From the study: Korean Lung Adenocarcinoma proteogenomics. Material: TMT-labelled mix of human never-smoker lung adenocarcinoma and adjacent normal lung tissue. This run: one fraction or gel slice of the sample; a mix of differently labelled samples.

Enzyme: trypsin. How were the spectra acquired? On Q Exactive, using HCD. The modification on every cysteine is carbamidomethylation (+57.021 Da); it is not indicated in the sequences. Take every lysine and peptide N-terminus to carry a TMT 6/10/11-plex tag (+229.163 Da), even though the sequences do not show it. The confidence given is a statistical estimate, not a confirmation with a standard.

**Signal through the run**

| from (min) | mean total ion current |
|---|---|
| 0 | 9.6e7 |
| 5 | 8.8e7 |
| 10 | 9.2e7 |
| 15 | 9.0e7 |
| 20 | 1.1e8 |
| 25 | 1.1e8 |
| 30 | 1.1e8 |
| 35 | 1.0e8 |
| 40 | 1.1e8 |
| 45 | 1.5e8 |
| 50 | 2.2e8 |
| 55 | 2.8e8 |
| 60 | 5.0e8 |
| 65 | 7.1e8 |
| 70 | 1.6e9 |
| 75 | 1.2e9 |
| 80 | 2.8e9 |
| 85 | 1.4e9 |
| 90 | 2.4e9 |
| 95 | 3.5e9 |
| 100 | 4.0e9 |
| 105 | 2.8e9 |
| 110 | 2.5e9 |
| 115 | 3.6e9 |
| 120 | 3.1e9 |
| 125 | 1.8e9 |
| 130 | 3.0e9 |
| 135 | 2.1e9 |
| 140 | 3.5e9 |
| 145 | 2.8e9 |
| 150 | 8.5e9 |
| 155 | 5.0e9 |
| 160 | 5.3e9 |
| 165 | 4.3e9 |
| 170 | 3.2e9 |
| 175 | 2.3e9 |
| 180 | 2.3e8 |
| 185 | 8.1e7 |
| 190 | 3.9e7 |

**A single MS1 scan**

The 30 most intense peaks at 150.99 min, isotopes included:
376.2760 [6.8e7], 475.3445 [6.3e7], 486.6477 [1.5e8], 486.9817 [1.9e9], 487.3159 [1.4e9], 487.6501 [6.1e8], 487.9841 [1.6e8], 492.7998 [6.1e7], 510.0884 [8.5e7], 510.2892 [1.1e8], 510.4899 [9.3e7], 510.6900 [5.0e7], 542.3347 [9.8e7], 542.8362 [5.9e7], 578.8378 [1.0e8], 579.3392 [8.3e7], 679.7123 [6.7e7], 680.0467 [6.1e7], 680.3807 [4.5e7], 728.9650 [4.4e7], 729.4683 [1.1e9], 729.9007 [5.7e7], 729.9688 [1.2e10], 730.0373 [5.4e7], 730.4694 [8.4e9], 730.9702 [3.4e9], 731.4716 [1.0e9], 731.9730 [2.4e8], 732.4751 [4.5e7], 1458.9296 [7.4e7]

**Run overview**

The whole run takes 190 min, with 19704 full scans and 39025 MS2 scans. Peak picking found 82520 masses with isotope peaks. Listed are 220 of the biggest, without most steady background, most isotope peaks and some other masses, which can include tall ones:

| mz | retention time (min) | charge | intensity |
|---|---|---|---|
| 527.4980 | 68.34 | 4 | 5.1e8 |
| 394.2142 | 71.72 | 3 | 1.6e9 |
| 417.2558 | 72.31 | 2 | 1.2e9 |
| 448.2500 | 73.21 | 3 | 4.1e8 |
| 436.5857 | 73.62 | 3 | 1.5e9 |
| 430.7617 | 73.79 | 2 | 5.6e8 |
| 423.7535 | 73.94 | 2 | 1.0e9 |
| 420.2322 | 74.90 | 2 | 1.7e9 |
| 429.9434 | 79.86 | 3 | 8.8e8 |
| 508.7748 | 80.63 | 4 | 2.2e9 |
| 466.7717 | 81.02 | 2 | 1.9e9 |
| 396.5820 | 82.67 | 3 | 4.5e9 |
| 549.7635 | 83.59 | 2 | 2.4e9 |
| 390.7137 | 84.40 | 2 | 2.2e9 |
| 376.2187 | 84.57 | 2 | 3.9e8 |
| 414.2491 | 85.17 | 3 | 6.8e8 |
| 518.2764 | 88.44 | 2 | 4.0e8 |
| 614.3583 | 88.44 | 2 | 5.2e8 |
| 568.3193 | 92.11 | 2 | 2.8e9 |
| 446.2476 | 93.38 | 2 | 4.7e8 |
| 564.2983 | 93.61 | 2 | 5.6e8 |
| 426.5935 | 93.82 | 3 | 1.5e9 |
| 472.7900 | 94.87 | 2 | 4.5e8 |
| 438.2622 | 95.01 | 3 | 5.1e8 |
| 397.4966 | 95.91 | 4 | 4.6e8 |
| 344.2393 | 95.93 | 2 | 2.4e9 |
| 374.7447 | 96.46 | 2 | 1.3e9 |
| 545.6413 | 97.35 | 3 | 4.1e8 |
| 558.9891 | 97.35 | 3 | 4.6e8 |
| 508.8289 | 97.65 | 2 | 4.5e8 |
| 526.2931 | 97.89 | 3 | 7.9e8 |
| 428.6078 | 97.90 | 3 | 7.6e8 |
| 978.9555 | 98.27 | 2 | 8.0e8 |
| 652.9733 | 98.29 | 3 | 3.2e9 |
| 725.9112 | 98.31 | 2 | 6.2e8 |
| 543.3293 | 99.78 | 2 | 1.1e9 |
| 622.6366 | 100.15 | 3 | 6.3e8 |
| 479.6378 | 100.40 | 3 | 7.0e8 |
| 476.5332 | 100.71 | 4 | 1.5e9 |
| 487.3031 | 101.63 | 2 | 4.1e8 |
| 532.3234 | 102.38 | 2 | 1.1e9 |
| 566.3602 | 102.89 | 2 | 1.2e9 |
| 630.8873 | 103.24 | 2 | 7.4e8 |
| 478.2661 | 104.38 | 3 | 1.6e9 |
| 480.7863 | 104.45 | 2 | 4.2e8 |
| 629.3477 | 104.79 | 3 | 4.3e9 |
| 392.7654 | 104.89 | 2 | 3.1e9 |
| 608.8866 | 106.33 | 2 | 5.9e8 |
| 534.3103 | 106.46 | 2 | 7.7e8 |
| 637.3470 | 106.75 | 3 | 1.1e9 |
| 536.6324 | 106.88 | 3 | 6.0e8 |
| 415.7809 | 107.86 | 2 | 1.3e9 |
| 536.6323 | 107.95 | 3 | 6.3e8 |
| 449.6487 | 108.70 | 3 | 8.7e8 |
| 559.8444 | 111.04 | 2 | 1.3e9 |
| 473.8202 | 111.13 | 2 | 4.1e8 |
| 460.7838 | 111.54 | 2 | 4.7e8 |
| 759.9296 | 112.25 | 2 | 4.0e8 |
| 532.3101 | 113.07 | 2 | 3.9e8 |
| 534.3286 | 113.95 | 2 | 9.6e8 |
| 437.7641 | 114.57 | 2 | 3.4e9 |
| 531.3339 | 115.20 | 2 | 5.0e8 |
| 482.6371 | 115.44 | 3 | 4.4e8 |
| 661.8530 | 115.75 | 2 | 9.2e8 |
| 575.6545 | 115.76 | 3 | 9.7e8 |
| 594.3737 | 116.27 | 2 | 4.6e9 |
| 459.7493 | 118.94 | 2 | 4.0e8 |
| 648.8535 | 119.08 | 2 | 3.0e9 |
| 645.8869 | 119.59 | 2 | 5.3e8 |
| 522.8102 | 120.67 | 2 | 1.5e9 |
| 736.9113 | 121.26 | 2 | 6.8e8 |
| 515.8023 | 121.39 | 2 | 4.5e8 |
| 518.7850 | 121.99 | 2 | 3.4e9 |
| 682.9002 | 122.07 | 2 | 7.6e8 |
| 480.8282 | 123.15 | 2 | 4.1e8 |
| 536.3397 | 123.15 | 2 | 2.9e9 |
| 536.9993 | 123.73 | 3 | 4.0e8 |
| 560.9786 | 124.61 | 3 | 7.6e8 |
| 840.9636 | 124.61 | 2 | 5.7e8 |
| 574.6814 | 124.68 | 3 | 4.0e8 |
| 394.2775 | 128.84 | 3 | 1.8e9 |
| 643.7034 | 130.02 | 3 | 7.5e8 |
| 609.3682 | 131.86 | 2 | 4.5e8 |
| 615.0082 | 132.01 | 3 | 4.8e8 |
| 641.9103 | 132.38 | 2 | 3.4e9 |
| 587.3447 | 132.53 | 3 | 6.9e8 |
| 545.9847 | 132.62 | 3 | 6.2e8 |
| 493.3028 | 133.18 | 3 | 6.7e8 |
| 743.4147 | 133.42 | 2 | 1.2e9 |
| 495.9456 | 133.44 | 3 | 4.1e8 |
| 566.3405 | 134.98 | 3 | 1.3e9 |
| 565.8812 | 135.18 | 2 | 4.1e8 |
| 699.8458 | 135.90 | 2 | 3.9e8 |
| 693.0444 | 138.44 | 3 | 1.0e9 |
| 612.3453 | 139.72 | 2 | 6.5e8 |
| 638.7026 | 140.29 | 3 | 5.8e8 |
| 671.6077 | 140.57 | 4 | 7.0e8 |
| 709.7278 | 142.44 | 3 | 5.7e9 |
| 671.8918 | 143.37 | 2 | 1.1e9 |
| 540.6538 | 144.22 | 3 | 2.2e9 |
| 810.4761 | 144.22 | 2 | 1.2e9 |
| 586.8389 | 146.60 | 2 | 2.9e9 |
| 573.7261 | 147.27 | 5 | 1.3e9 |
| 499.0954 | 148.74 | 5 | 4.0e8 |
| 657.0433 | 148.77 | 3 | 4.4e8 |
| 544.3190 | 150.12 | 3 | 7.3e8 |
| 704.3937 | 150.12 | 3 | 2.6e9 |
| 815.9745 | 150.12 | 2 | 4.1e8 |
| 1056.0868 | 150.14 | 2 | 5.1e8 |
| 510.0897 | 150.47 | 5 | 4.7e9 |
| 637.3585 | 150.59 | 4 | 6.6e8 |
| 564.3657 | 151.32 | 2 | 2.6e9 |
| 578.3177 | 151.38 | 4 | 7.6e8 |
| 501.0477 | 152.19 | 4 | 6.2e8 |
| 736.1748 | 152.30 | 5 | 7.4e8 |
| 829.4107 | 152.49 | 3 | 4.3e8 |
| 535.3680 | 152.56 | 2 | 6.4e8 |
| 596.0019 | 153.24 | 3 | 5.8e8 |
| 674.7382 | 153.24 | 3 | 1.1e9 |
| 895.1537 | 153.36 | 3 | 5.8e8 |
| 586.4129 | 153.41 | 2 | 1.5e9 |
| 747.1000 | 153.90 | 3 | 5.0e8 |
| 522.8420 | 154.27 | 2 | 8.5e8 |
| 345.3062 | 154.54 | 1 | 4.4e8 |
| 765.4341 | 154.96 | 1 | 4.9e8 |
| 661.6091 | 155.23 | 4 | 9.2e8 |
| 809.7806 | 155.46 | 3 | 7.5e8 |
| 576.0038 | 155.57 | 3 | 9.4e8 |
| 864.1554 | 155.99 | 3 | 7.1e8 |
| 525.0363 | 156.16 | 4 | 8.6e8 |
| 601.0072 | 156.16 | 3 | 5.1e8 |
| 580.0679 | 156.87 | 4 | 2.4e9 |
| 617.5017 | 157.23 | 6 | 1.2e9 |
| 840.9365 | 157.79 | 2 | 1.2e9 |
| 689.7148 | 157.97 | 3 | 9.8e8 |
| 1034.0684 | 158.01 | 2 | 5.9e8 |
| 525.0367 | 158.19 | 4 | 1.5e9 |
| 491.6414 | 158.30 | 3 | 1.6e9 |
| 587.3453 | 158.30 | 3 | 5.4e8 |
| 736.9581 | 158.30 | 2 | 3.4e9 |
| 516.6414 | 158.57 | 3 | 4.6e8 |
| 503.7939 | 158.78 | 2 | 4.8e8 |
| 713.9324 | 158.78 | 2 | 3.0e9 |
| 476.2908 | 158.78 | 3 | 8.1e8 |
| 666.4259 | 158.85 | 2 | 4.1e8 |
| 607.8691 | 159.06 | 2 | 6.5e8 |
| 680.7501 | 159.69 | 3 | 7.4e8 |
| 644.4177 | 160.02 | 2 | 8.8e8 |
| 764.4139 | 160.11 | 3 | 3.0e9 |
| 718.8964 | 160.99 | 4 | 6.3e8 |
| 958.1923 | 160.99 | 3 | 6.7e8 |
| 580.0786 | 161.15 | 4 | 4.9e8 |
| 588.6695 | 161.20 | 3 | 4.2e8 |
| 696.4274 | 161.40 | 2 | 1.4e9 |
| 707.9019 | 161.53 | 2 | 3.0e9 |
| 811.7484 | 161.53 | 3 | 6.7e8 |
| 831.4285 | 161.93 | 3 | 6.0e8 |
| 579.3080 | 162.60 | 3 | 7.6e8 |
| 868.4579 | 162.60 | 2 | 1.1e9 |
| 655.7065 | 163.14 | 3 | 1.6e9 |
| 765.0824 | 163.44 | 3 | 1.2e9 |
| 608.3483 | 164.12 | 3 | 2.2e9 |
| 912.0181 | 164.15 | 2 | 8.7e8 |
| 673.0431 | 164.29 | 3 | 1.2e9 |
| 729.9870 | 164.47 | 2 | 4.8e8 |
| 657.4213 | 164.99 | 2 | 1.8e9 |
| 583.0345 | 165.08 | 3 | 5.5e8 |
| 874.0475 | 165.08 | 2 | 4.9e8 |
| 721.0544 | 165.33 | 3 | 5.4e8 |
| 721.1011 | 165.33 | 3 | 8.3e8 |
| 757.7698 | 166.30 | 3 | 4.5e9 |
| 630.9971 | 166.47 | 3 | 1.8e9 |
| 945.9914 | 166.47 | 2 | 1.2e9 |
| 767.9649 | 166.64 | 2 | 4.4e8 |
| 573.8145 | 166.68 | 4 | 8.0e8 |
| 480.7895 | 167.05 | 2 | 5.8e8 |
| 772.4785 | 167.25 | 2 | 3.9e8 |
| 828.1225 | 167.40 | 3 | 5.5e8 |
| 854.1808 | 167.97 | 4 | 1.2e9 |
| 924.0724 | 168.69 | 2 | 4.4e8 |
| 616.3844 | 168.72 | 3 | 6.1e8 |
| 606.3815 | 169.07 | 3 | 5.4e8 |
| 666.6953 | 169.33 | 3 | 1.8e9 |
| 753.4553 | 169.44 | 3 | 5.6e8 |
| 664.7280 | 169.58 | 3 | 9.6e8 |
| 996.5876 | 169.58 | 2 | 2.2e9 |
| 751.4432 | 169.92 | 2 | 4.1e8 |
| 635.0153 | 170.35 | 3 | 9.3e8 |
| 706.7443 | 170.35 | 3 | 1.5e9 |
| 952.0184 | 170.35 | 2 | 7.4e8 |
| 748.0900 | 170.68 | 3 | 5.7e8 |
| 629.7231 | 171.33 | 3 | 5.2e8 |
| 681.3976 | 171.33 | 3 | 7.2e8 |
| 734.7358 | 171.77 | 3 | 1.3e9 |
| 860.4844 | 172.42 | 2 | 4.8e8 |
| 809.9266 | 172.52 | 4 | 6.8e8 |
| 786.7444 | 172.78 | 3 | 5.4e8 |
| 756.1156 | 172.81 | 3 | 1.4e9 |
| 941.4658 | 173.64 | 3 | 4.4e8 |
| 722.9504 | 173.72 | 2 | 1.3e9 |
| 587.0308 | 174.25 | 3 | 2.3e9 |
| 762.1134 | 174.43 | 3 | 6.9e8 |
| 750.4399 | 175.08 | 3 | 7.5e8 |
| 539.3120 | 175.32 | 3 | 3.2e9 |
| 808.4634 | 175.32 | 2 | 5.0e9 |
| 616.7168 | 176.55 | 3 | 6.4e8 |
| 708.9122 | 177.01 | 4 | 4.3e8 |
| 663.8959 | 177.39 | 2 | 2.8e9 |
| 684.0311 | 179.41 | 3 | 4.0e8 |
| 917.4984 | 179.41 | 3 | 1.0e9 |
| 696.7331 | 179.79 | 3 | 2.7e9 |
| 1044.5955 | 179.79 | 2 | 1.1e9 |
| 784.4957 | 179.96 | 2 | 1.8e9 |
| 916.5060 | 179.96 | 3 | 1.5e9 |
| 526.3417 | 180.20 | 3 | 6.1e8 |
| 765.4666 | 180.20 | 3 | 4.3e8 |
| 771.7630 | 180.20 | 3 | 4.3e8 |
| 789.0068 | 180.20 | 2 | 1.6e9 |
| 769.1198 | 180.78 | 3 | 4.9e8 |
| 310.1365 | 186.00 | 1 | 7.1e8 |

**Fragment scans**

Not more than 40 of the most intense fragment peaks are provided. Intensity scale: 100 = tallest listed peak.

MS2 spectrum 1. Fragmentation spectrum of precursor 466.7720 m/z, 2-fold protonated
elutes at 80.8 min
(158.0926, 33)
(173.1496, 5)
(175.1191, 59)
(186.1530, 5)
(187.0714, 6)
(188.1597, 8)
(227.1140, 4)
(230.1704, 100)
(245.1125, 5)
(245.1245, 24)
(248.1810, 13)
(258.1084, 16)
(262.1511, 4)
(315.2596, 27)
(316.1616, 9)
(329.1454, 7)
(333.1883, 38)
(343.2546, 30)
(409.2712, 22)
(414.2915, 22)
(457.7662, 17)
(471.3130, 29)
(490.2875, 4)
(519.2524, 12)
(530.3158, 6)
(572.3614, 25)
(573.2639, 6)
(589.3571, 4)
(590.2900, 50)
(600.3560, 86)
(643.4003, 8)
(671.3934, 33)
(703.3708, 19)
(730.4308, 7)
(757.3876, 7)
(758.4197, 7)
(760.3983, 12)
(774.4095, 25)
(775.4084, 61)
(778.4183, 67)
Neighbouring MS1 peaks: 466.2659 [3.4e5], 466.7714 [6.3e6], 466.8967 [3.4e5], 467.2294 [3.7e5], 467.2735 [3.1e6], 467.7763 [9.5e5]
Peak identities:
y1+ 175.1191
y2+ 262.1511
y3+ 333.1883
y5+ 519.2524
y6+ 590.2900
b1+ 343.2546
b2+ 414.2915
b3+ 471.3130
b4+ 600.3560
b5+ 671.3934
b6+ 758.4197
y1-NH3+ 158.0926
y2-NH3+ 245.1245
y3-NH3+ 316.1616
y6-NH3+ 573.2639
a1+ 315.2596
a4+ 572.3614
a5+ 643.4003
a6+ 730.4308
precursor-H2O++ 457.7662
int. GE 187.0714
int. AGE 258.1084
int. AGEA 329.1454
tag ion 230.1704
Possible sequences:
  IAGEASR | very high
Source protein: Histone H2B type 1-J (H2BC11, P06899) (or a close relative)

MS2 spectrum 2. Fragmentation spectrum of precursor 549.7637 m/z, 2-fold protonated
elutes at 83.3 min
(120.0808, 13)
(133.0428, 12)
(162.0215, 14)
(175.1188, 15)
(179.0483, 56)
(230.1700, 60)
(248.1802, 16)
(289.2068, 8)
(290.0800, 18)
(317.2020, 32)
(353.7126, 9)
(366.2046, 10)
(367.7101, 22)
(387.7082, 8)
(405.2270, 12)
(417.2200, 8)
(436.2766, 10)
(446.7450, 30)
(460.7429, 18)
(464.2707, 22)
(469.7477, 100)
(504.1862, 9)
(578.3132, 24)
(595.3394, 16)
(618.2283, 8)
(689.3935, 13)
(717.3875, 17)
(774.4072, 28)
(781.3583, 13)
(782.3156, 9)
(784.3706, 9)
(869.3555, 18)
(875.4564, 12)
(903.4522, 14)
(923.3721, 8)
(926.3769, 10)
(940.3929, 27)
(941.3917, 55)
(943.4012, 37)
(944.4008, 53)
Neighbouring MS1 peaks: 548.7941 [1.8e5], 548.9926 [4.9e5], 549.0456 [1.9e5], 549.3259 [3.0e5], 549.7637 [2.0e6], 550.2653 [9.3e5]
Peak identities:
y1+ 179.0483
b1+ 317.2020
b2+ 464.2707
b3+ 578.3132
b4++ 367.7101
b6++ 460.7429
y2-H2O+ 290.0800
y4-NH3+ 504.1862
y5-NH3+ 618.2283
b4-NH3+ 717.3875
b5-NH3+ 774.4072
b5-NH3++ 387.7082
b6-NH3+ 903.4522
a1+ 289.2068
a2+ 436.2766
immonium F 120.0808
immonium C(cam) 133.0428
tag ion 230.1700
Possible sequences:
  SFNRGEC | very high
Source protein: Immunoglobulin kappa light chain (P0DOX7) (or a close relative)

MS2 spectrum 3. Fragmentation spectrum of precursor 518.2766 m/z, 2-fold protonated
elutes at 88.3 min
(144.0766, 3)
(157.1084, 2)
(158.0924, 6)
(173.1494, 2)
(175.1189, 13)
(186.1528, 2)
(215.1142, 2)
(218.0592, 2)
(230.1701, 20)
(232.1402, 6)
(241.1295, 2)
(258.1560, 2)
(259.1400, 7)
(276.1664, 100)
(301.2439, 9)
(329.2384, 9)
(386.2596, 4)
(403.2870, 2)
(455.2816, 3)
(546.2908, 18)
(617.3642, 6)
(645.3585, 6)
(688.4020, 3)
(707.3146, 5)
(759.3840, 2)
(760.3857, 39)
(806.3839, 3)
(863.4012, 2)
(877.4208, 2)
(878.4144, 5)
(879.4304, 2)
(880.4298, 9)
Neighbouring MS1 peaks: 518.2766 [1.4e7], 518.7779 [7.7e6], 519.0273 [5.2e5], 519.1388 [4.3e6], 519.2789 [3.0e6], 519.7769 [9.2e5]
Peak identities:
y1+ 175.1189
y2+ 276.1664
y6+ 707.3146
b1+ 329.2384
b2+ 386.2596
b3+ 546.2908
b4+ 645.3585
b5+ 760.3857
y1-H2O+ 157.1084
y1-NH3+ 158.0924
y2-H2O+ 258.1560
y2-NH3+ 259.1400
a1+ 301.2439
a4+ 617.3642
int. GC 218.0592
tag ion 230.1701
Possible sequences:
  VGCVDTR | very high
Source protein: Fibrillin-1 (FBN1, P35555) (or a close relative)

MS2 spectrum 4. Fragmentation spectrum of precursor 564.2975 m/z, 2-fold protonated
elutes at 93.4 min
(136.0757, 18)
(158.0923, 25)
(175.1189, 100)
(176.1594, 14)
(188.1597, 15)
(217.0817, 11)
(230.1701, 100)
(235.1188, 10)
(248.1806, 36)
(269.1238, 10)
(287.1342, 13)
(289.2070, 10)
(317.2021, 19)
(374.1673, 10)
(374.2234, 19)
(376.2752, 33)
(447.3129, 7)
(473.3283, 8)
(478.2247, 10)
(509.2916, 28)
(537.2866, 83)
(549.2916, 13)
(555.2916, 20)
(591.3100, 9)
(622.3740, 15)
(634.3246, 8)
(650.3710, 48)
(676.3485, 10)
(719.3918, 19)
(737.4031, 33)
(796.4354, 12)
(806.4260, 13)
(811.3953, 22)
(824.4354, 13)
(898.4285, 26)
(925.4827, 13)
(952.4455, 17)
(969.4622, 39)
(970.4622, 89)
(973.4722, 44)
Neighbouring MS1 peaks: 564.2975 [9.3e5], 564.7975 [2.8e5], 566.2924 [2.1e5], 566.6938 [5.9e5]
Peak identities:
y1+ 175.1189
y4+ 478.2247
y5+ 591.3100
y7+ 811.3953
b1+ 317.2021
b2+ 374.2234
b3+ 537.2866
b4+ 650.3710
b5+ 737.4031
b6+ 824.4354
y1-NH3+ 158.0923
y2-NH3+ 287.1342
y3-NH3+ 374.1673
b5-H2O+ 719.3918
b6-H2O+ 806.4260
a1+ 289.2070
a3+ 509.2916
a4+ 622.3740
a6+ 796.4354
precursor-H2O++ 555.2916
int. SE 217.0817
immonium Y 136.0757
tag ion 230.1701
Possible sequences:
  SGYLSSER | very high
Source protein: Ezrin (EZR, P15311)

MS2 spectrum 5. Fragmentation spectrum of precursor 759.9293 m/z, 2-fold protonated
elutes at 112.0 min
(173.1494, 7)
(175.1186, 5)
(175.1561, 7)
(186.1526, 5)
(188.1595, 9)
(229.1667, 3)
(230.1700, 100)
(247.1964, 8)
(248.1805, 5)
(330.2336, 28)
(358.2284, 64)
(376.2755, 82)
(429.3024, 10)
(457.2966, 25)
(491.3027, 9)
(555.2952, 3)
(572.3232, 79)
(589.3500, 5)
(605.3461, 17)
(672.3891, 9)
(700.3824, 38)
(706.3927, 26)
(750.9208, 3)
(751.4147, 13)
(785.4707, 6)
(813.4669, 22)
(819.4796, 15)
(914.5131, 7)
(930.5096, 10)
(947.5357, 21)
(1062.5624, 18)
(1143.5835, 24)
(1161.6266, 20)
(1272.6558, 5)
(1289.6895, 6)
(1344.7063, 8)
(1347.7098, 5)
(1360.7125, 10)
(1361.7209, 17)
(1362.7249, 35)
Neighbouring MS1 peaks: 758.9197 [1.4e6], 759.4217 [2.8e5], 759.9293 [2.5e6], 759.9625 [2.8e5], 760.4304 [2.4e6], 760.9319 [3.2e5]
Peak identities:
y1+ 376.2755
y2+ 491.3027
y3+ 605.3461
y4+ 706.3927
y5+ 819.4796
y6+ 947.5357
y7+ 1062.5624
y8+ 1161.6266
b1+ 358.2284
b2+ 457.2966
b3+ 572.3232
b4+ 700.3824
b5+ 813.4669
b6+ 914.5131
b8+ 1143.5835
y6-NH3+ 930.5096
b3-NH3+ 555.2952
a1+ 330.2336
a2+ 429.3024
a4+ 672.3891
a5+ 785.4707
precursor-H2O++ 750.9208
precursor-NH3++ 751.4147
tag ion 230.1700
Possible sequences:
  QVDQLTNDK | very high
Source protein: Vimentin (VIM, P08670)

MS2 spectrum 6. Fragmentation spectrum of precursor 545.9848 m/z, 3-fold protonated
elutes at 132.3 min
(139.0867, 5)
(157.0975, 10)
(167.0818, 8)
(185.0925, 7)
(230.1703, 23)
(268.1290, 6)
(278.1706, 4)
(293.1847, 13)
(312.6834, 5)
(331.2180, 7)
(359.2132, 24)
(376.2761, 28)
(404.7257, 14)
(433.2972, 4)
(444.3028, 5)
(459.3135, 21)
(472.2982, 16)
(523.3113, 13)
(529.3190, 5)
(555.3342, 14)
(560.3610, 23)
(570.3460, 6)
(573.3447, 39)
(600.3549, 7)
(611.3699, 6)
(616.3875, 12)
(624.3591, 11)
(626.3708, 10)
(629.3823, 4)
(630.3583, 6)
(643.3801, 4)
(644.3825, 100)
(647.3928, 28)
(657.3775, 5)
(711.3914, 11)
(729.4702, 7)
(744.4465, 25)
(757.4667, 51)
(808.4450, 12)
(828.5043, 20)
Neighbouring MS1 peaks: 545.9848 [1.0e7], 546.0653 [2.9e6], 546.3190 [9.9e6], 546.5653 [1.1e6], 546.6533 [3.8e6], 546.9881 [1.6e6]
Peak identities:
y1+ 376.2761
y2+ 523.3113
y3+ 624.3591
y3++ 312.6834
y4+ 711.3914
y5+ 808.4450
y5++ 404.7257
b1+ 359.2132
b2+ 472.2982
b3+ 573.3447
b4+ 644.3825
b5+ 757.4667
b6+ 828.5043
y2-CH4SO+ 459.3135
y3-CH4SO+ 560.3610
y4-CH4SO+ 647.3928
y5-CH4SO+ 744.4465
b3-H2O+ 555.3342
b4-H2O+ 626.3708
a1+ 331.2180
a2+ 444.3028
a4+ 616.3875
a5+ 729.4702
int. PS-CO 157.0975
int. PS-H2O 167.0818
int. PS 185.0925
tag ion 230.1703
Possible sequences:
  EITALAPSTM[+15.9949]K | very high
Source protein: Actin, cytoplasmic 2 (ACTG1, P63261) (or a close relative)

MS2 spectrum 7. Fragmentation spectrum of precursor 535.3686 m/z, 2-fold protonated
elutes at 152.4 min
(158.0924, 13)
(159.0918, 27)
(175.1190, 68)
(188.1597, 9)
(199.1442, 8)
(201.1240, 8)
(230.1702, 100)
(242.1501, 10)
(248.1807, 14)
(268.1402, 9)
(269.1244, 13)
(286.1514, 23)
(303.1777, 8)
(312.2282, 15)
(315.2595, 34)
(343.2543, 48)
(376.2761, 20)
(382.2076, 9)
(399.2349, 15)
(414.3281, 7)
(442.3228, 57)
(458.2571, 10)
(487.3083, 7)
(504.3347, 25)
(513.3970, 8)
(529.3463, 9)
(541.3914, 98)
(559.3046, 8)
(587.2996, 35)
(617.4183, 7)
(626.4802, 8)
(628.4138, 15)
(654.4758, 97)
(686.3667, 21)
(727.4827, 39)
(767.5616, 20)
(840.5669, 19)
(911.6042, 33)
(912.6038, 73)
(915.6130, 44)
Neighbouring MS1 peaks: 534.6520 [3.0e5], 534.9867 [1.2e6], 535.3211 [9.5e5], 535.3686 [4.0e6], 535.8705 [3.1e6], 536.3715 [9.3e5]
Peak identities:
y1+ 175.1190
y2+ 303.1777
y4+ 529.3463
y5+ 628.4138
y6+ 727.4827
b1+ 343.2543
b2+ 442.3228
b3+ 541.3914
b4+ 654.4758
b5+ 767.5616
y1-NH3+ 158.0924
y2-NH3+ 286.1514
y3-NH3+ 399.2349
a1+ 315.2595
a2+ 414.3281
a3+ 513.3970
a4+ 626.4802
int. VV 199.1442
int. LQ 242.1501
int. VVL 312.2282
tag ion 230.1702
Possible sequences:
  IVVLLQR | very high
Source protein: Proteasome activator complex subunit 1 (PSME1, Q06323)

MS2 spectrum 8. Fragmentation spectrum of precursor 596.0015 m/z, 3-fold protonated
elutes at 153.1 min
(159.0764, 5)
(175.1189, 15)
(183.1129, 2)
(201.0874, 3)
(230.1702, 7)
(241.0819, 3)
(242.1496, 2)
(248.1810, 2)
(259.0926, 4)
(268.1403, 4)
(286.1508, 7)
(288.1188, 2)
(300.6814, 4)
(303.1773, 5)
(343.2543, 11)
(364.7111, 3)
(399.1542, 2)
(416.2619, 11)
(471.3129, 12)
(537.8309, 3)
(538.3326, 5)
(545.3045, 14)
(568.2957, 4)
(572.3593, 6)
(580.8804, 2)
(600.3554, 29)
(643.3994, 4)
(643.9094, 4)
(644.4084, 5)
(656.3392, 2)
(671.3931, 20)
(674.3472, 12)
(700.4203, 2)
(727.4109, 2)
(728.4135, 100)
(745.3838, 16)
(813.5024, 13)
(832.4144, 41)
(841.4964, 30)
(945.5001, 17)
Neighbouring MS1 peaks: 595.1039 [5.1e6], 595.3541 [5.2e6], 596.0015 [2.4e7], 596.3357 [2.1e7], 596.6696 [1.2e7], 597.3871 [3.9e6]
Peak identities:
y1+ 175.1189
y2+ 303.1773
y3+ 416.2619
y4+ 545.3045
y5+ 674.3472
y6+ 745.3838
y7+ 832.4144
y8+ 945.5001
b1+ 343.2543
b2+ 471.3129
b3+ 600.3554
b4+ 671.3931
b5+ 728.4135
b6+ 841.4964
y2-NH3+ 286.1508
y5-H2O+ 656.3392
a3+ 572.3593
a4+ 643.3994
a5+ 700.4203
a6+ 813.5024
int. SA 159.0764
int. EA 201.0874
int. EE-H2O 241.0819
int. LQ 242.1496
int. EE 259.0926
int. SAE 288.1188
tag ion 230.1702
Possible sequences:
  LQEAGILSAEELQR | very high
Source protein: Plectin (PLEC, Q15149)

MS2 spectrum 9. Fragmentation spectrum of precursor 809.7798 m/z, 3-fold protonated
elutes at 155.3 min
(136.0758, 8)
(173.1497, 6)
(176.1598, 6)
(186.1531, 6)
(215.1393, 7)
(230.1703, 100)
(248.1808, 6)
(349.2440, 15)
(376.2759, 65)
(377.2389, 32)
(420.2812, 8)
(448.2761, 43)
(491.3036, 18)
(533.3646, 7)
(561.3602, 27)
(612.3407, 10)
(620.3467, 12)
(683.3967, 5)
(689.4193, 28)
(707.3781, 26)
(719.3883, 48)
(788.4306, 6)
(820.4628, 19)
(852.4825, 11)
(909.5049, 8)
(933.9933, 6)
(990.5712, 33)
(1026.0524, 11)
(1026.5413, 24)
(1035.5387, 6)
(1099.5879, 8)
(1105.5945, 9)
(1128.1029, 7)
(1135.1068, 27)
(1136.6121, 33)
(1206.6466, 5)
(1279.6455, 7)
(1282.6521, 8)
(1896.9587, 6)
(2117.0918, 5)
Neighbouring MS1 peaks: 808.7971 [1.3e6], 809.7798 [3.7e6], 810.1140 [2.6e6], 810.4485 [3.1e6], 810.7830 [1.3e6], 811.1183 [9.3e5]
Peak identities:
y1+ 376.2759
y2+ 491.3036
y3+ 620.3467
y4+ 707.3781
y5+ 820.4628
y7+ 990.5712
y8+ 1105.5945
y13++ 788.4306
y15++ 933.9933
y17++ 1026.0524
b1+ 377.2389
b2+ 448.2761
b3+ 561.3602
b4+ 689.4193
b5+ 852.4825
b6+ 909.5049
b9++ 612.3407
b11++ 719.3883
b17++ 1026.5413
b9-NH3+ 1206.6466
a1+ 349.2440
a2+ 420.2812
a3+ 533.3646
immonium Y 136.0758
tag ion 230.1703
Possible sequences:
  FAIQYGTGRVDGILSEDK | very high
Source protein: Napsin-A (NAPSA, O96009)

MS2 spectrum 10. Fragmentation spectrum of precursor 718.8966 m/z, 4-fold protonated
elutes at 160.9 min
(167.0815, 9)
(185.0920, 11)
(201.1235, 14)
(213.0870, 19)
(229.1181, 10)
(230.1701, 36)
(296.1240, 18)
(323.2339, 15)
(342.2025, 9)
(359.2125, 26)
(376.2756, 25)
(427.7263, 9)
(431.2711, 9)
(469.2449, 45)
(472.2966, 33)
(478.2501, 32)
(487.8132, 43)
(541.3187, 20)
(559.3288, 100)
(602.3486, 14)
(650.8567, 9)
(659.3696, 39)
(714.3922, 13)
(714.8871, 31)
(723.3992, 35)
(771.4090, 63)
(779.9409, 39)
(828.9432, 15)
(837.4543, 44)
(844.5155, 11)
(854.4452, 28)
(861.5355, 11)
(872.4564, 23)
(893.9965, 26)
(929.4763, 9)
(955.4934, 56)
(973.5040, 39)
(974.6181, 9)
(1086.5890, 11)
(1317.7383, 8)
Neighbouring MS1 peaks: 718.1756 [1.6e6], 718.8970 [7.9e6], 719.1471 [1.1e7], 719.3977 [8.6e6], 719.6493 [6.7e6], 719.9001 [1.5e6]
Peak identities:
y1+ 376.2756
y3++ 323.2339
y5+ 861.5355
y5++ 431.2711
y6+ 974.6181
y6++ 487.8132
y8++ 602.3486
y9+ 1317.7383
y9++ 659.3696
y10++ 723.3992
y11++ 779.9409
y12++ 837.4543
y13++ 893.9965
b1+ 359.2125
b2+ 472.2966
b3+ 559.3288
b5+ 771.4090
b6+ 872.4564
b7+ 973.5040
b8+ 1086.5890
y5-NH3+ 844.5155
y9-NH3++ 650.8567
y10-NH3++ 714.8871
y12-NH3++ 828.9432
b3-H2O+ 541.3187
b6-H2O+ 854.4452
b7-H2O+ 955.4934
precursor-H2O++++ 714.3922
int. SP-H2O 167.0815
int. SP 185.0920
int. IS 201.1235
int. PD 213.0870
int. LD 229.1181
int. LLD 342.2025
tag ion 230.1701
Possible sequences:
  EISPDTTLLDLQNNDISELRK | very high
Source protein: Biglycan (BGN, P21810)

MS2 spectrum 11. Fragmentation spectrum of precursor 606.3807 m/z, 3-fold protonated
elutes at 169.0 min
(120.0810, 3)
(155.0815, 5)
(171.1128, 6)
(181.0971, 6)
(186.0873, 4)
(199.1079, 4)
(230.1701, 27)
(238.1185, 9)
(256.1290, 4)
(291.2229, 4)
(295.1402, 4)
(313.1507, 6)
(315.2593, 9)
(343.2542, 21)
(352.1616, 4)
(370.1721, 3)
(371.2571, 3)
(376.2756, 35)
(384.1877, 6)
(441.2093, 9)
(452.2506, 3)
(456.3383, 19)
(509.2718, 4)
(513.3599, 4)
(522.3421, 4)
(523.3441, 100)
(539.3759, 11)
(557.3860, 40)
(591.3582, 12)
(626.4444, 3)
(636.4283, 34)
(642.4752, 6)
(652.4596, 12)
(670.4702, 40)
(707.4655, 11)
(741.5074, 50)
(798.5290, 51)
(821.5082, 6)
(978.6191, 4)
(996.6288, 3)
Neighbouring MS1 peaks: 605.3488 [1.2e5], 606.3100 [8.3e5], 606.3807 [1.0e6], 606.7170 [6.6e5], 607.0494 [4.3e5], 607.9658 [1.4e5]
Peak identities:
y1+ 376.2756
y2+ 523.3441
y3+ 636.4283
y4+ 707.4655
y5+ 821.5082
b1+ 343.2542
b2+ 456.3383
b3+ 557.3860
b4+ 670.4702
b5+ 741.5074
b6+ 798.5290
b8+ 996.6288
b3-H2O+ 539.3759
b4-H2O+ 652.4596
b8-H2O+ 978.6191
a1+ 315.2593
a4+ 642.4752
int. GP 155.0815
int. PT-CO 171.1128
int. PT-H2O 181.0971
int. NA 186.0873
int. PT 199.1079
int. GPT-H2O 238.1185
int. GPT 256.1290
int. PTN-H2O 295.1402
int. PTN 313.1507
int. GPTN 370.1721
int. PTNA 384.1877
immonium F 120.0810
tag ion 230.1701
Possible sequences:
  IITLAGPTNAIFK | very high
Source protein: Poly(rC)-binding protein 2 (PCBP2, Q15366)

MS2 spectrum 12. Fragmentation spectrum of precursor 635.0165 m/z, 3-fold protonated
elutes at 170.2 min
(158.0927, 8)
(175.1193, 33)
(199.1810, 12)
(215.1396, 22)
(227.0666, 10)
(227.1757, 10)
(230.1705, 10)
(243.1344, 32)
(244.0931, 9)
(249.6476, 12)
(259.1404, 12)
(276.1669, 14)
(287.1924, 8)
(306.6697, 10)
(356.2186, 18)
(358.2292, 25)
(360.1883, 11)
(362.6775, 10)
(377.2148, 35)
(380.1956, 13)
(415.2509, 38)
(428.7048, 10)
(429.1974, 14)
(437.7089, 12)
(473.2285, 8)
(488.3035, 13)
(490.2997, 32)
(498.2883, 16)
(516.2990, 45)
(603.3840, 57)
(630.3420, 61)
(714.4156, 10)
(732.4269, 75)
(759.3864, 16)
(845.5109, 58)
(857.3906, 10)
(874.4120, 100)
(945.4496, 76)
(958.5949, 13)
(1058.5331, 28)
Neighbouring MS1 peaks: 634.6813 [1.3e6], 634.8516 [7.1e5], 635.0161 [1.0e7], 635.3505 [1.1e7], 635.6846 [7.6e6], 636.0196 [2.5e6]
Peak identities:
y1+ 175.1193
y2+ 276.1669
y3+ 377.2148
y4+ 490.2997
y5+ 603.3840
y6+ 732.4269
y7+ 845.5109
y8+ 958.5949
b1+ 287.1924
b2+ 358.2292
b3+ 415.2509
b4+ 516.2990
b5+ 630.3420
b6+ 759.3864
b7+ 874.4120
b8+ 945.4496
b9+ 1058.5331
y1-NH3+ 158.0927
y2-NH3+ 259.1404
y3-NH3+ 360.1883
y6-H2O+ 714.4156
b4-H2O+ 498.2883
b7-NH3+ 857.3906
a4+ 488.3035
int. LI-CO 199.1810
int. LT 215.1396
int. LI 227.1757
int. IE 243.1344
int. NE 244.0931
int. LIE 356.2186
int. EDAL 429.1974
tag ion 230.1705
Possible sequences:
  GAGTNEDALIEILTTR | very high
Source protein: Annexin A3 (ANXA3, P12429)

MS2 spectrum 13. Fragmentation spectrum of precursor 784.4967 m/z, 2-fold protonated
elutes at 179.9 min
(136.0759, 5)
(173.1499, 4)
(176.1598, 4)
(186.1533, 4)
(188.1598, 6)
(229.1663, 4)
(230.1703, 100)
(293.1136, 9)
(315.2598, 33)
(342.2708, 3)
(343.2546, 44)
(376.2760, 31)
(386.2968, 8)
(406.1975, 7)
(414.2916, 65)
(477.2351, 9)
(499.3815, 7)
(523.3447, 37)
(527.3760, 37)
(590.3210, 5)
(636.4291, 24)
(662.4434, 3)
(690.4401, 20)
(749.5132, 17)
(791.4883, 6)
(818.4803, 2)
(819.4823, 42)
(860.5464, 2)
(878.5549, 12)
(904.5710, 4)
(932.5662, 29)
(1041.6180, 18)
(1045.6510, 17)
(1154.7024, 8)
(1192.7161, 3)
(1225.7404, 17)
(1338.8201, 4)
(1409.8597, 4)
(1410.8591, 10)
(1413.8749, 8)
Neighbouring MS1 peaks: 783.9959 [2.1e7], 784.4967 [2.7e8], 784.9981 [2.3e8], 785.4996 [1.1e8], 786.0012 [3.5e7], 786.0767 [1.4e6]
Peak identities:
y1+ 376.2760
y2+ 523.3447
y3+ 636.4291
y4+ 749.5132
y5+ 878.5549
y6+ 1041.6180
y7+ 1154.7024
y8+ 1225.7404
b1+ 343.2546
b2+ 414.2916
b3+ 527.3760
b4+ 690.4401
b5+ 819.4823
b6+ 932.5662
b7+ 1045.6510
b8+ 1192.7161
y5-H2O+ 860.5464
a1+ 315.2598
a2+ 386.2968
a3+ 499.3815
a4+ 662.4434
a5+ 791.4883
a6+ 904.5710
int. YE 293.1136
int. IYE 406.1975
int. AIYE 477.2351
immonium Y 136.0759
tag ion 230.1703
Possible sequences:
  IAIYELLFK | very high
Source protein: Small ribosomal subunit protein eS10 (RPS10, P46783)

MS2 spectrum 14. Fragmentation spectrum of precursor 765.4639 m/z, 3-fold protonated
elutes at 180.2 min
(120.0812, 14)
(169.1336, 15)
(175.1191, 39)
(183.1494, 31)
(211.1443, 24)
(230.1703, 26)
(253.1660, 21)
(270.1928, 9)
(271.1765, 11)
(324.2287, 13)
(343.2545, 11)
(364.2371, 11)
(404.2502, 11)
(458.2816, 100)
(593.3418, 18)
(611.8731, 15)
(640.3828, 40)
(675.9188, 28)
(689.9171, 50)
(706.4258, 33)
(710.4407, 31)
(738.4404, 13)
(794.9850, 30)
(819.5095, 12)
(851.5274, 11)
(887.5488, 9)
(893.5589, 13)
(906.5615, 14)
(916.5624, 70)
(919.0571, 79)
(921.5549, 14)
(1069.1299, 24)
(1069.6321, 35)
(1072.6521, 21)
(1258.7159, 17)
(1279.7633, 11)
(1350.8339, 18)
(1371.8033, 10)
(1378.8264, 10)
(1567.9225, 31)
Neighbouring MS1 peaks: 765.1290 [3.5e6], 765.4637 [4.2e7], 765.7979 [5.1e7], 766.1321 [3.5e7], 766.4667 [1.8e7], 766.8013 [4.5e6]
Peak identities:
y1+ 175.1191
y5+ 593.3418
y6+ 706.4258
y7+ 819.5095
y8+ 916.5624
y10+ 1072.6521
y12+ 1258.7159
y13+ 1371.8033
y15+ 1567.9225
y17++ 919.0571
b1+ 343.2545
b2+ 458.2816
b4++ 364.2371
b9++ 611.8731
b10+ 1279.7633
b10++ 640.3828
b11+ 1378.8264
b11++ 689.9171
b12++ 738.4404
b13++ 794.9850
b14++ 851.5274
y2-H2O+ 270.1928
y2-NH3+ 271.1765
b4-NH3+ 710.4407
b5-NH3++ 404.2502
b6-NH3+ 906.5615
b16-H2O++ 921.5549
a11+ 1350.8339
int. PI-CO 183.1494
int. PI 211.1443
int. PIL 324.2287
immonium F 120.0812
tag ion 230.1703
Possible sequences:
  IDLRPVLGEGVPILASFLR | very high
Source protein: Cullin-associated NEDD8-dissociated protein 1 (CAND1, Q86VP6)

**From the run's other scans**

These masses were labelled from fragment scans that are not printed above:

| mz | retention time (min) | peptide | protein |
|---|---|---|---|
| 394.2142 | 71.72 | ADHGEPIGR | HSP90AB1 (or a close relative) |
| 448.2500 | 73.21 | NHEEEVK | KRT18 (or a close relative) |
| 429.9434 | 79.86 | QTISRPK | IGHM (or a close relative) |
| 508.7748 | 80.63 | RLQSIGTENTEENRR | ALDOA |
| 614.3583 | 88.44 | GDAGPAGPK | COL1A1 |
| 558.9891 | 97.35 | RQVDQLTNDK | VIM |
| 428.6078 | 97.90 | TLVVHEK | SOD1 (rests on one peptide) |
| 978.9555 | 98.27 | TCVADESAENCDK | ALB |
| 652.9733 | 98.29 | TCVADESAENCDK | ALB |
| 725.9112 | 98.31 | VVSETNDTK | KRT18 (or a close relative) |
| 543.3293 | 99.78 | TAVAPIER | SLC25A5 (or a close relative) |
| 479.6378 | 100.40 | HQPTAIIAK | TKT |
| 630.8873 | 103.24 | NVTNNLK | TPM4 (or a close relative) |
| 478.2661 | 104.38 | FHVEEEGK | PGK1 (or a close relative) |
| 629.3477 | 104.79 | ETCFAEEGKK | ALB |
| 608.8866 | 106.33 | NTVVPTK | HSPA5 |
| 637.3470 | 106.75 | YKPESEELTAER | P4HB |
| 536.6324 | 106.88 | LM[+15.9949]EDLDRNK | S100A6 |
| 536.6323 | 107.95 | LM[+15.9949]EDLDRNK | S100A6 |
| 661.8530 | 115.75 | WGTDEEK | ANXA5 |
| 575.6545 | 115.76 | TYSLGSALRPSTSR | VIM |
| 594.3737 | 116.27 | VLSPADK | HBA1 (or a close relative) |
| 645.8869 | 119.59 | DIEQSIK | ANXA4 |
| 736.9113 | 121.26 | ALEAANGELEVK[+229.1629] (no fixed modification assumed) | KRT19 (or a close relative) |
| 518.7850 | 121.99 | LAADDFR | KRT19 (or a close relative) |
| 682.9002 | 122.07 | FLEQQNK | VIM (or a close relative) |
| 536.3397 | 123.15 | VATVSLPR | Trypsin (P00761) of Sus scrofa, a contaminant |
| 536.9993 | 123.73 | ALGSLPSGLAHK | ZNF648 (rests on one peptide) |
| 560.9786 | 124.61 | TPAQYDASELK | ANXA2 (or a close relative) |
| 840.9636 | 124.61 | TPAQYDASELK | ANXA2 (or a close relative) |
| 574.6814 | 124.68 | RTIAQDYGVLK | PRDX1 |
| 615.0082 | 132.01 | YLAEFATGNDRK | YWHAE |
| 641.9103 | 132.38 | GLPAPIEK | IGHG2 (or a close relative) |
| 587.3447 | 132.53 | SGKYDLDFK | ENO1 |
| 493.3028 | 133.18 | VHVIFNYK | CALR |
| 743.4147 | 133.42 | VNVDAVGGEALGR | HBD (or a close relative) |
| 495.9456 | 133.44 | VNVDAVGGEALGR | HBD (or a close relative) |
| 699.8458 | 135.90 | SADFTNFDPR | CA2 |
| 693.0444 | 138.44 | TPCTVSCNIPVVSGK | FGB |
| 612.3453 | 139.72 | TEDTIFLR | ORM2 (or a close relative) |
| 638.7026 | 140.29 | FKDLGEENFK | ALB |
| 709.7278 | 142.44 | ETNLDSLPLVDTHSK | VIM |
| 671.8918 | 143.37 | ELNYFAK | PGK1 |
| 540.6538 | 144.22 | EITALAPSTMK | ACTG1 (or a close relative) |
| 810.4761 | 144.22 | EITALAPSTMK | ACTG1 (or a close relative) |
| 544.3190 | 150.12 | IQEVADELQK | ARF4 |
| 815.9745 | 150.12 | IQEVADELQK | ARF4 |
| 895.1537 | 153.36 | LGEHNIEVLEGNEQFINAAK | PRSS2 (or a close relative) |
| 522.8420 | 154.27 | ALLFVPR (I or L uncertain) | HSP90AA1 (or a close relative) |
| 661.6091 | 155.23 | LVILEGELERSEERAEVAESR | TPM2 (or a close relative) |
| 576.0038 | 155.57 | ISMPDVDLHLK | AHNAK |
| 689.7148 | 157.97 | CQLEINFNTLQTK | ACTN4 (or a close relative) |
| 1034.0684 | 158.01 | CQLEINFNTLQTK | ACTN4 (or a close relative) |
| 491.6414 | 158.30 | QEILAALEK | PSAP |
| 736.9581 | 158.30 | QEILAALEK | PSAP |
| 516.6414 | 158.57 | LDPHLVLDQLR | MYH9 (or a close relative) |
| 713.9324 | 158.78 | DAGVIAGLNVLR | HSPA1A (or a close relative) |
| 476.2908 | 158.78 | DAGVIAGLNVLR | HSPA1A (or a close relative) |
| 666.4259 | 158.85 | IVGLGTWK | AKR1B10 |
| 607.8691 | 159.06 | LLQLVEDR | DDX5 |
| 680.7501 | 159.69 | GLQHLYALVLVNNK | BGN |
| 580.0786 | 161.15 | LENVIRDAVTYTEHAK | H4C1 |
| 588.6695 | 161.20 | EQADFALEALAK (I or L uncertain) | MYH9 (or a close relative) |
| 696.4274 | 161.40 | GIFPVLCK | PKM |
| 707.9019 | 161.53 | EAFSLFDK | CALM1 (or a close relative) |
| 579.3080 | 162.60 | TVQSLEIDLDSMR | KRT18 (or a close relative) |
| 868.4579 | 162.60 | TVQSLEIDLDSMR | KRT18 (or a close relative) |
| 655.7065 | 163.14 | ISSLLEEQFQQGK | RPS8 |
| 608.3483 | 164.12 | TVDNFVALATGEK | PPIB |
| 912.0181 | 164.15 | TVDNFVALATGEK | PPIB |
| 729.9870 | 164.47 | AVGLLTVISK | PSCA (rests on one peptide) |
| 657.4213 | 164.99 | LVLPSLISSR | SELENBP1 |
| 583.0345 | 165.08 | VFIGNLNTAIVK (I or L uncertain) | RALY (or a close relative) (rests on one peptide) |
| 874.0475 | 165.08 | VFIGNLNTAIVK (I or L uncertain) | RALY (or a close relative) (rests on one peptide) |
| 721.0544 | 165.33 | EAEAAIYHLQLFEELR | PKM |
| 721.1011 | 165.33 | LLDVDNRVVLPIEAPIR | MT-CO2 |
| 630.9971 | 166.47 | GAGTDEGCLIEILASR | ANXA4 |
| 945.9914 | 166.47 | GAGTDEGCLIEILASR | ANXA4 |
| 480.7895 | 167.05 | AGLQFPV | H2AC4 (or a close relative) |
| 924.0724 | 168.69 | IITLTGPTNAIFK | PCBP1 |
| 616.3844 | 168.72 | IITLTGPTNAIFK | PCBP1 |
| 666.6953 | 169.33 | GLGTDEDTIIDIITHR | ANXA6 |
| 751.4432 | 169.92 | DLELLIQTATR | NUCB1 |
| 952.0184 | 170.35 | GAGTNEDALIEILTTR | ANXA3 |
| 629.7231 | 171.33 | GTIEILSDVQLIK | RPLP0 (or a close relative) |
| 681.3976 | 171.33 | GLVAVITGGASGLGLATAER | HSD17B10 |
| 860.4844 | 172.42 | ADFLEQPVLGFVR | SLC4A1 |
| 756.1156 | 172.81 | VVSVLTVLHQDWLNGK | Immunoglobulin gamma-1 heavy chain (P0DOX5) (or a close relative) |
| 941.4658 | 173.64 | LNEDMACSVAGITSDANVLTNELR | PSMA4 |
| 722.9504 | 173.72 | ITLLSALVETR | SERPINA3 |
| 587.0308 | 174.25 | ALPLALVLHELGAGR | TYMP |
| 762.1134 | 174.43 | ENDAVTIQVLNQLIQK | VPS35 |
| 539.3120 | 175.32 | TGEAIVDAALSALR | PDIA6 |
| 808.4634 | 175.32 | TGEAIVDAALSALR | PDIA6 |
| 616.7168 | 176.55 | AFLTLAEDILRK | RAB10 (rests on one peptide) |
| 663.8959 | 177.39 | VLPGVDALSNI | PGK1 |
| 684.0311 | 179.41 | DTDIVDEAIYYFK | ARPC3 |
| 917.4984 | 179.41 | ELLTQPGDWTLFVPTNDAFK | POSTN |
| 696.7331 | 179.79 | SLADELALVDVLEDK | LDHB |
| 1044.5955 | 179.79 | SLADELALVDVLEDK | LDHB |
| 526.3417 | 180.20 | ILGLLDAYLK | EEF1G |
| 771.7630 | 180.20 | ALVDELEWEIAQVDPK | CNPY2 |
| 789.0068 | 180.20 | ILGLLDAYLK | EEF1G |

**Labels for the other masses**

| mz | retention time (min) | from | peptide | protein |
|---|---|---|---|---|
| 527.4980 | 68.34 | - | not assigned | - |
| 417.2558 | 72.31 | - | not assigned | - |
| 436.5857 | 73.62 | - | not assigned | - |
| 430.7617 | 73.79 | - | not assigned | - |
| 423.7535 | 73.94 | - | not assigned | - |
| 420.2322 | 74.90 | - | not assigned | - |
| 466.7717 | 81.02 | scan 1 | IAGEASR | H2BC11 (or a close relative) |
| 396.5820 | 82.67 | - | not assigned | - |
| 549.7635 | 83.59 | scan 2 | SFNRGEC | Immunoglobulin kappa light chain (P0DOX7) (or a close relative) |
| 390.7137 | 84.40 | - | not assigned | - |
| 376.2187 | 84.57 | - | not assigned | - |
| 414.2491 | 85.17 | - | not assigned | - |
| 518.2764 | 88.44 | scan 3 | VGCVDTR | FBN1 (or a close relative) |
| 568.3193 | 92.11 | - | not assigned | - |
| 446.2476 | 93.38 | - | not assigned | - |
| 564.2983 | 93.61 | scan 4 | SGYLSSER | EZR |
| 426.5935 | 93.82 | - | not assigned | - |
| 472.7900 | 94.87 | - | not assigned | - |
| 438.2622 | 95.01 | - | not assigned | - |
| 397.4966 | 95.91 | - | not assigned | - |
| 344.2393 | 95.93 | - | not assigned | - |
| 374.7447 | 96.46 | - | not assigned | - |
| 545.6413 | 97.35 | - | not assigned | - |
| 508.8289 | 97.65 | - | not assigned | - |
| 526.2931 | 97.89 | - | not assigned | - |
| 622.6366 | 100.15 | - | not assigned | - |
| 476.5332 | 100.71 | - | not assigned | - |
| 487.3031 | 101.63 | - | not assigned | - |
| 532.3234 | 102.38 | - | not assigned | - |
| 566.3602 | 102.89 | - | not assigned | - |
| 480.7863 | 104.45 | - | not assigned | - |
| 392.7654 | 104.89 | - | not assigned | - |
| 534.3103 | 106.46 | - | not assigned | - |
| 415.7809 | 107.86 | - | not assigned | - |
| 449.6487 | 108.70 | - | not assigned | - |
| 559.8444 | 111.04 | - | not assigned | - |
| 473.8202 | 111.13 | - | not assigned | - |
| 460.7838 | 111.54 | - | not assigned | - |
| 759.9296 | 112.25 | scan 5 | QVDQLTNDK | VIM |
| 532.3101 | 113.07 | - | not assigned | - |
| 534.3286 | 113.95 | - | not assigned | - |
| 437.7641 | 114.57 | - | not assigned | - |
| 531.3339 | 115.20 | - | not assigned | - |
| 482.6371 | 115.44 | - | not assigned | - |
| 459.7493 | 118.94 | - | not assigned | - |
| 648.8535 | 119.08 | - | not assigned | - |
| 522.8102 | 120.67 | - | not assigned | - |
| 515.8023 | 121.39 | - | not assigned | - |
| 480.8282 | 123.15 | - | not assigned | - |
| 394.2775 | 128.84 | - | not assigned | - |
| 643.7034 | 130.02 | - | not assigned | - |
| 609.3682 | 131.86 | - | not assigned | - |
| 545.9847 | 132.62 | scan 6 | EITALAPSTM[+15.9949]K | ACTG1 (or a close relative) |
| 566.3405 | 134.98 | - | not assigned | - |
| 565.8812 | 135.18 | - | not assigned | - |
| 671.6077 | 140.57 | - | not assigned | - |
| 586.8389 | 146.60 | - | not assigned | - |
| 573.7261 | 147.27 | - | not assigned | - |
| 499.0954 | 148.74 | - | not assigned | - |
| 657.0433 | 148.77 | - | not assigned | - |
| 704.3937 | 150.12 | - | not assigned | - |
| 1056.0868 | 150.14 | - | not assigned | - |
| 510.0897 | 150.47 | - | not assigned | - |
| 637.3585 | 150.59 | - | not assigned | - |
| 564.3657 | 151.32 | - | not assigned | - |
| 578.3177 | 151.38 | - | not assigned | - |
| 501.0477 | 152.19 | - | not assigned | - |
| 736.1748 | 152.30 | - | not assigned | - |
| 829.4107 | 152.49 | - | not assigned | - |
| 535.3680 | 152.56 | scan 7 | IVVLLQR | PSME1 |
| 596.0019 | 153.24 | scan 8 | LQEAGILSAEELQR | PLEC |
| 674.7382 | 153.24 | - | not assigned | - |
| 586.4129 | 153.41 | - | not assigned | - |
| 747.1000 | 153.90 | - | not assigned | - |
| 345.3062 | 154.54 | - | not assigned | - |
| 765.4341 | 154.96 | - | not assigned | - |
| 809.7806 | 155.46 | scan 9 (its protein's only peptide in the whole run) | FAIQYGTGRVDGILSEDK | NAPSA (rests on one peptide) |
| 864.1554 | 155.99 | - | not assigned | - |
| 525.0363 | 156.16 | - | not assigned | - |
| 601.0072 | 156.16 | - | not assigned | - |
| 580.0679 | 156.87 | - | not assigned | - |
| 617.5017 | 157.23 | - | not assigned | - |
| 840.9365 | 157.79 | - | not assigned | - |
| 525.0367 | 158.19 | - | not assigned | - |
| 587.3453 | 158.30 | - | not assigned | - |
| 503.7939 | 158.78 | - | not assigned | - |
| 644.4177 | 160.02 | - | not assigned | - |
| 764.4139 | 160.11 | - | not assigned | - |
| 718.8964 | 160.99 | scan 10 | EISPDTTLLDLQNNDISELRK | BGN |
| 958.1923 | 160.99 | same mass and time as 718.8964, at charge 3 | EISPDTTLLDLQNNDISELRK | BGN |
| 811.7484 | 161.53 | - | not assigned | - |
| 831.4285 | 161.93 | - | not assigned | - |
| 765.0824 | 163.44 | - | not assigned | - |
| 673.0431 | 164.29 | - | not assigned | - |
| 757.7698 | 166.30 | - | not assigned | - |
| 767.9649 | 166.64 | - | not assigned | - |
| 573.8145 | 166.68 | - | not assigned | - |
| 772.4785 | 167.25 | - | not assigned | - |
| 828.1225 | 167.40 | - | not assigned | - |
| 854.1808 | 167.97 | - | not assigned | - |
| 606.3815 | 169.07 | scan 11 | IITLAGPTNAIFK | PCBP2 |
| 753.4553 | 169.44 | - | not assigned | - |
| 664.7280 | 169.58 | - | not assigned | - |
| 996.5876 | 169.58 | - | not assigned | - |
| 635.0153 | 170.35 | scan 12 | GAGTNEDALIEILTTR | ANXA3 |
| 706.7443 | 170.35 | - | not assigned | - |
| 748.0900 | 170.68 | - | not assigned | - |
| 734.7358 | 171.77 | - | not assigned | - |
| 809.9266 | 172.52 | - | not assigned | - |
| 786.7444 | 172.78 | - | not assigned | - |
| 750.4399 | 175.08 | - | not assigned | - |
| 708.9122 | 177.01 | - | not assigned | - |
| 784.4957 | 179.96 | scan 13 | IAIYELLFK | RPS10 |
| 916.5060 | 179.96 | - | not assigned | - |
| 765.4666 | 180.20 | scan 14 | IDLRPVLGEGVPILASFLR | CAND1 |
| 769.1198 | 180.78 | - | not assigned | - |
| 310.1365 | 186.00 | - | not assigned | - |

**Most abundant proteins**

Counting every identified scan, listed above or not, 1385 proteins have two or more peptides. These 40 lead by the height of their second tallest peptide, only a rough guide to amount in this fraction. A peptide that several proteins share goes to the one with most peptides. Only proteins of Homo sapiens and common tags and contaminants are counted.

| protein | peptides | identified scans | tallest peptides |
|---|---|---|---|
| Albumin (ALB, P02768) | 49 | 93 | 1.2e10 4.3e9 3.2e9 |
| Actin, cytoplasmic 2 (ACTG1, P63261) | 28 | 77 | 5.3e9 2.2e9 1.0e8 |
| Phosphoglycerate kinase 1 (PGK1, P00558) | 11 | 22 | 2.8e9 1.6e9 1.1e9 |
| Vimentin (VIM, P08670) | 25 | 44 | 5.7e9 9.7e8 7.6e8 |
| Keratin, type I cytoskeletal 19 (KRT19, P08727) | 17 | 25 | 3.4e9 6.8e8 1.9e8 |
| Biglycan (BGN, P21810) | 15 | 18 | 7.4e8 6.3e8 1.1e8 |
| Keratin, type I cytoskeletal 18 (KRT18, P05783) | 17 | 24 | 1.1e9 6.2e8 4.1e8 |
| Ezrin (EZR, P15311) | 11 | 19 | 8.1e8 5.6e8 2.0e8 |
| Pyruvate kinase PKM (PKM, P14618) | 17 | 24 | 1.4e9 5.4e8 5.9e7 |
| Annexin A4 (ANXA4, P09525) | 7 | 12 | 1.8e9 5.3e8 3.9e8 |
| Myosin-9 (MYH9, P35579) | 34 | 54 | 1.2e9 4.6e8 4.2e8 |
| Periostin (POSTN, Q15063) | 15 | 29 | 1.0e9 3.9e8 2.0e8 |
| Immunoglobulin kappa light chain (P0DOX7) | 11 | 18 | 2.4e9 3.8e8 4.4e7 |
| Heat shock protein HSP 90-alpha (HSP90AA1, P07900) | 15 | 37 | 8.5e8 3.6e8 1.9e8 |
| Apolipoprotein A-I (APOA1, P02647) | 7 | 18 | 3.9e8 3.4e8 1.5e8 |
| Carbonic anhydrase 2 (CA2, P00918) | 5 | 10 | 3.9e8 3.4e8 1.9e8 |
| Catenin alpha-1 (CTNNA1, P35221) | 5 | 8 | 3.8e8 3.2e8 6.5e7 |
| Endoplasmic reticulum chaperone BiP (HSPA5, P11021) | 8 | 14 | 5.9e8 3.1e8 6.4e7 |
| Poly(rC)-binding protein 1 (PCBP1, Q15365) | 3 | 7 | 6.1e8 2.8e8 1.6e7 |
| Plectin (PLEC, Q15149) | 53 | 70 | 5.8e8 2.7e8 2.4e8 |
| Hemoglobin subunit alpha (HBA1, P69905) | 13 | 26 | 4.6e9 2.7e8 2.5e8 |
| Glucose-6-phosphate 1-dehydrogenase (G6PD, P11413) | 6 | 7 | 3.7e8 2.6e8 5.3e7 |
| Collagen alpha-3(VI) chain (COL6A3, P12111) | 20 | 26 | 2.6e8 2.5e8 1.8e8 |
| Calreticulin (CALR, P27797) | 11 | 15 | 6.7e8 2.5e8 8.5e7 |
| Heat shock 70 kDa protein 1A (HSPA1A, P0DMV8) | 8 | 14 | 2.3e9 2.5e8 1.1e7 |
| Fibronectin (FN1, P02751) | 26 | 51 | 8.9e8 2.4e8 2.3e8 |
| Immunoglobulin gamma-1 heavy chain (P0DOX5) | 18 | 35 | 1.4e9 2.4e8 8.4e7 |
| 14-3-3 protein epsilon (YWHAE, P62258) | 5 | 13 | 4.8e8 2.4e8 8.1e6 |
| Elongation factor 1-gamma (EEF1G, P26641) | 3 | 5 | 1.6e9 2.4e8 2.0e8 |
| Actin-related protein 2/3 complex subunit 3 (ARPC3, O15145) | 2 | 3 | 4.0e8 2.3e8 |
| Filamin-B (FLNB, O75369) | 10 | 16 | 3.4e8 2.2e8 1.6e8 |
| Prosaposin (PSAP, P07602) | 6 | 15 | 3.4e9 2.2e8 1.7e8 |
| Alpha-actinin-1 (ACTN1, P12814) | 7 | 9 | 2.3e8 2.2e8 1.0e7 |
| Spectrin alpha chain, non-erythrocytic 1 (SPTAN1, Q13813) | 13 | 18 | 3.1e8 2.1e8 1.5e8 |
| Heterogeneous nuclear ribonucleoprotein K (HNRNPK, P61978) | 7 | 10 | 2.8e8 2.1e8 9.2e7 |
| Tropomyosin alpha-4 chain (TPM4, P67936) | 8 | 13 | 7.4e8 2.0e8 1.5e8 |
| Band 3 anion transport protein (SLC4A1, P02730) | 3 | 5 | 4.8e8 2.0e8 6.9e6 |
| Basement membrane-specific heparan sulfate proteoglycan core protein (HSPG2, P98160) | 14 | 16 | 2.7e8 1.9e8 1.4e8 |
| Endoplasmic reticulum resident protein 29 (ERP29, P30040) | 2 | 4 | 6.0e8 1.9e8 |
| Alpha-enolase (ENO1, P06733) | 18 | 27 | 6.9e8 1.8e8 1.6e8 |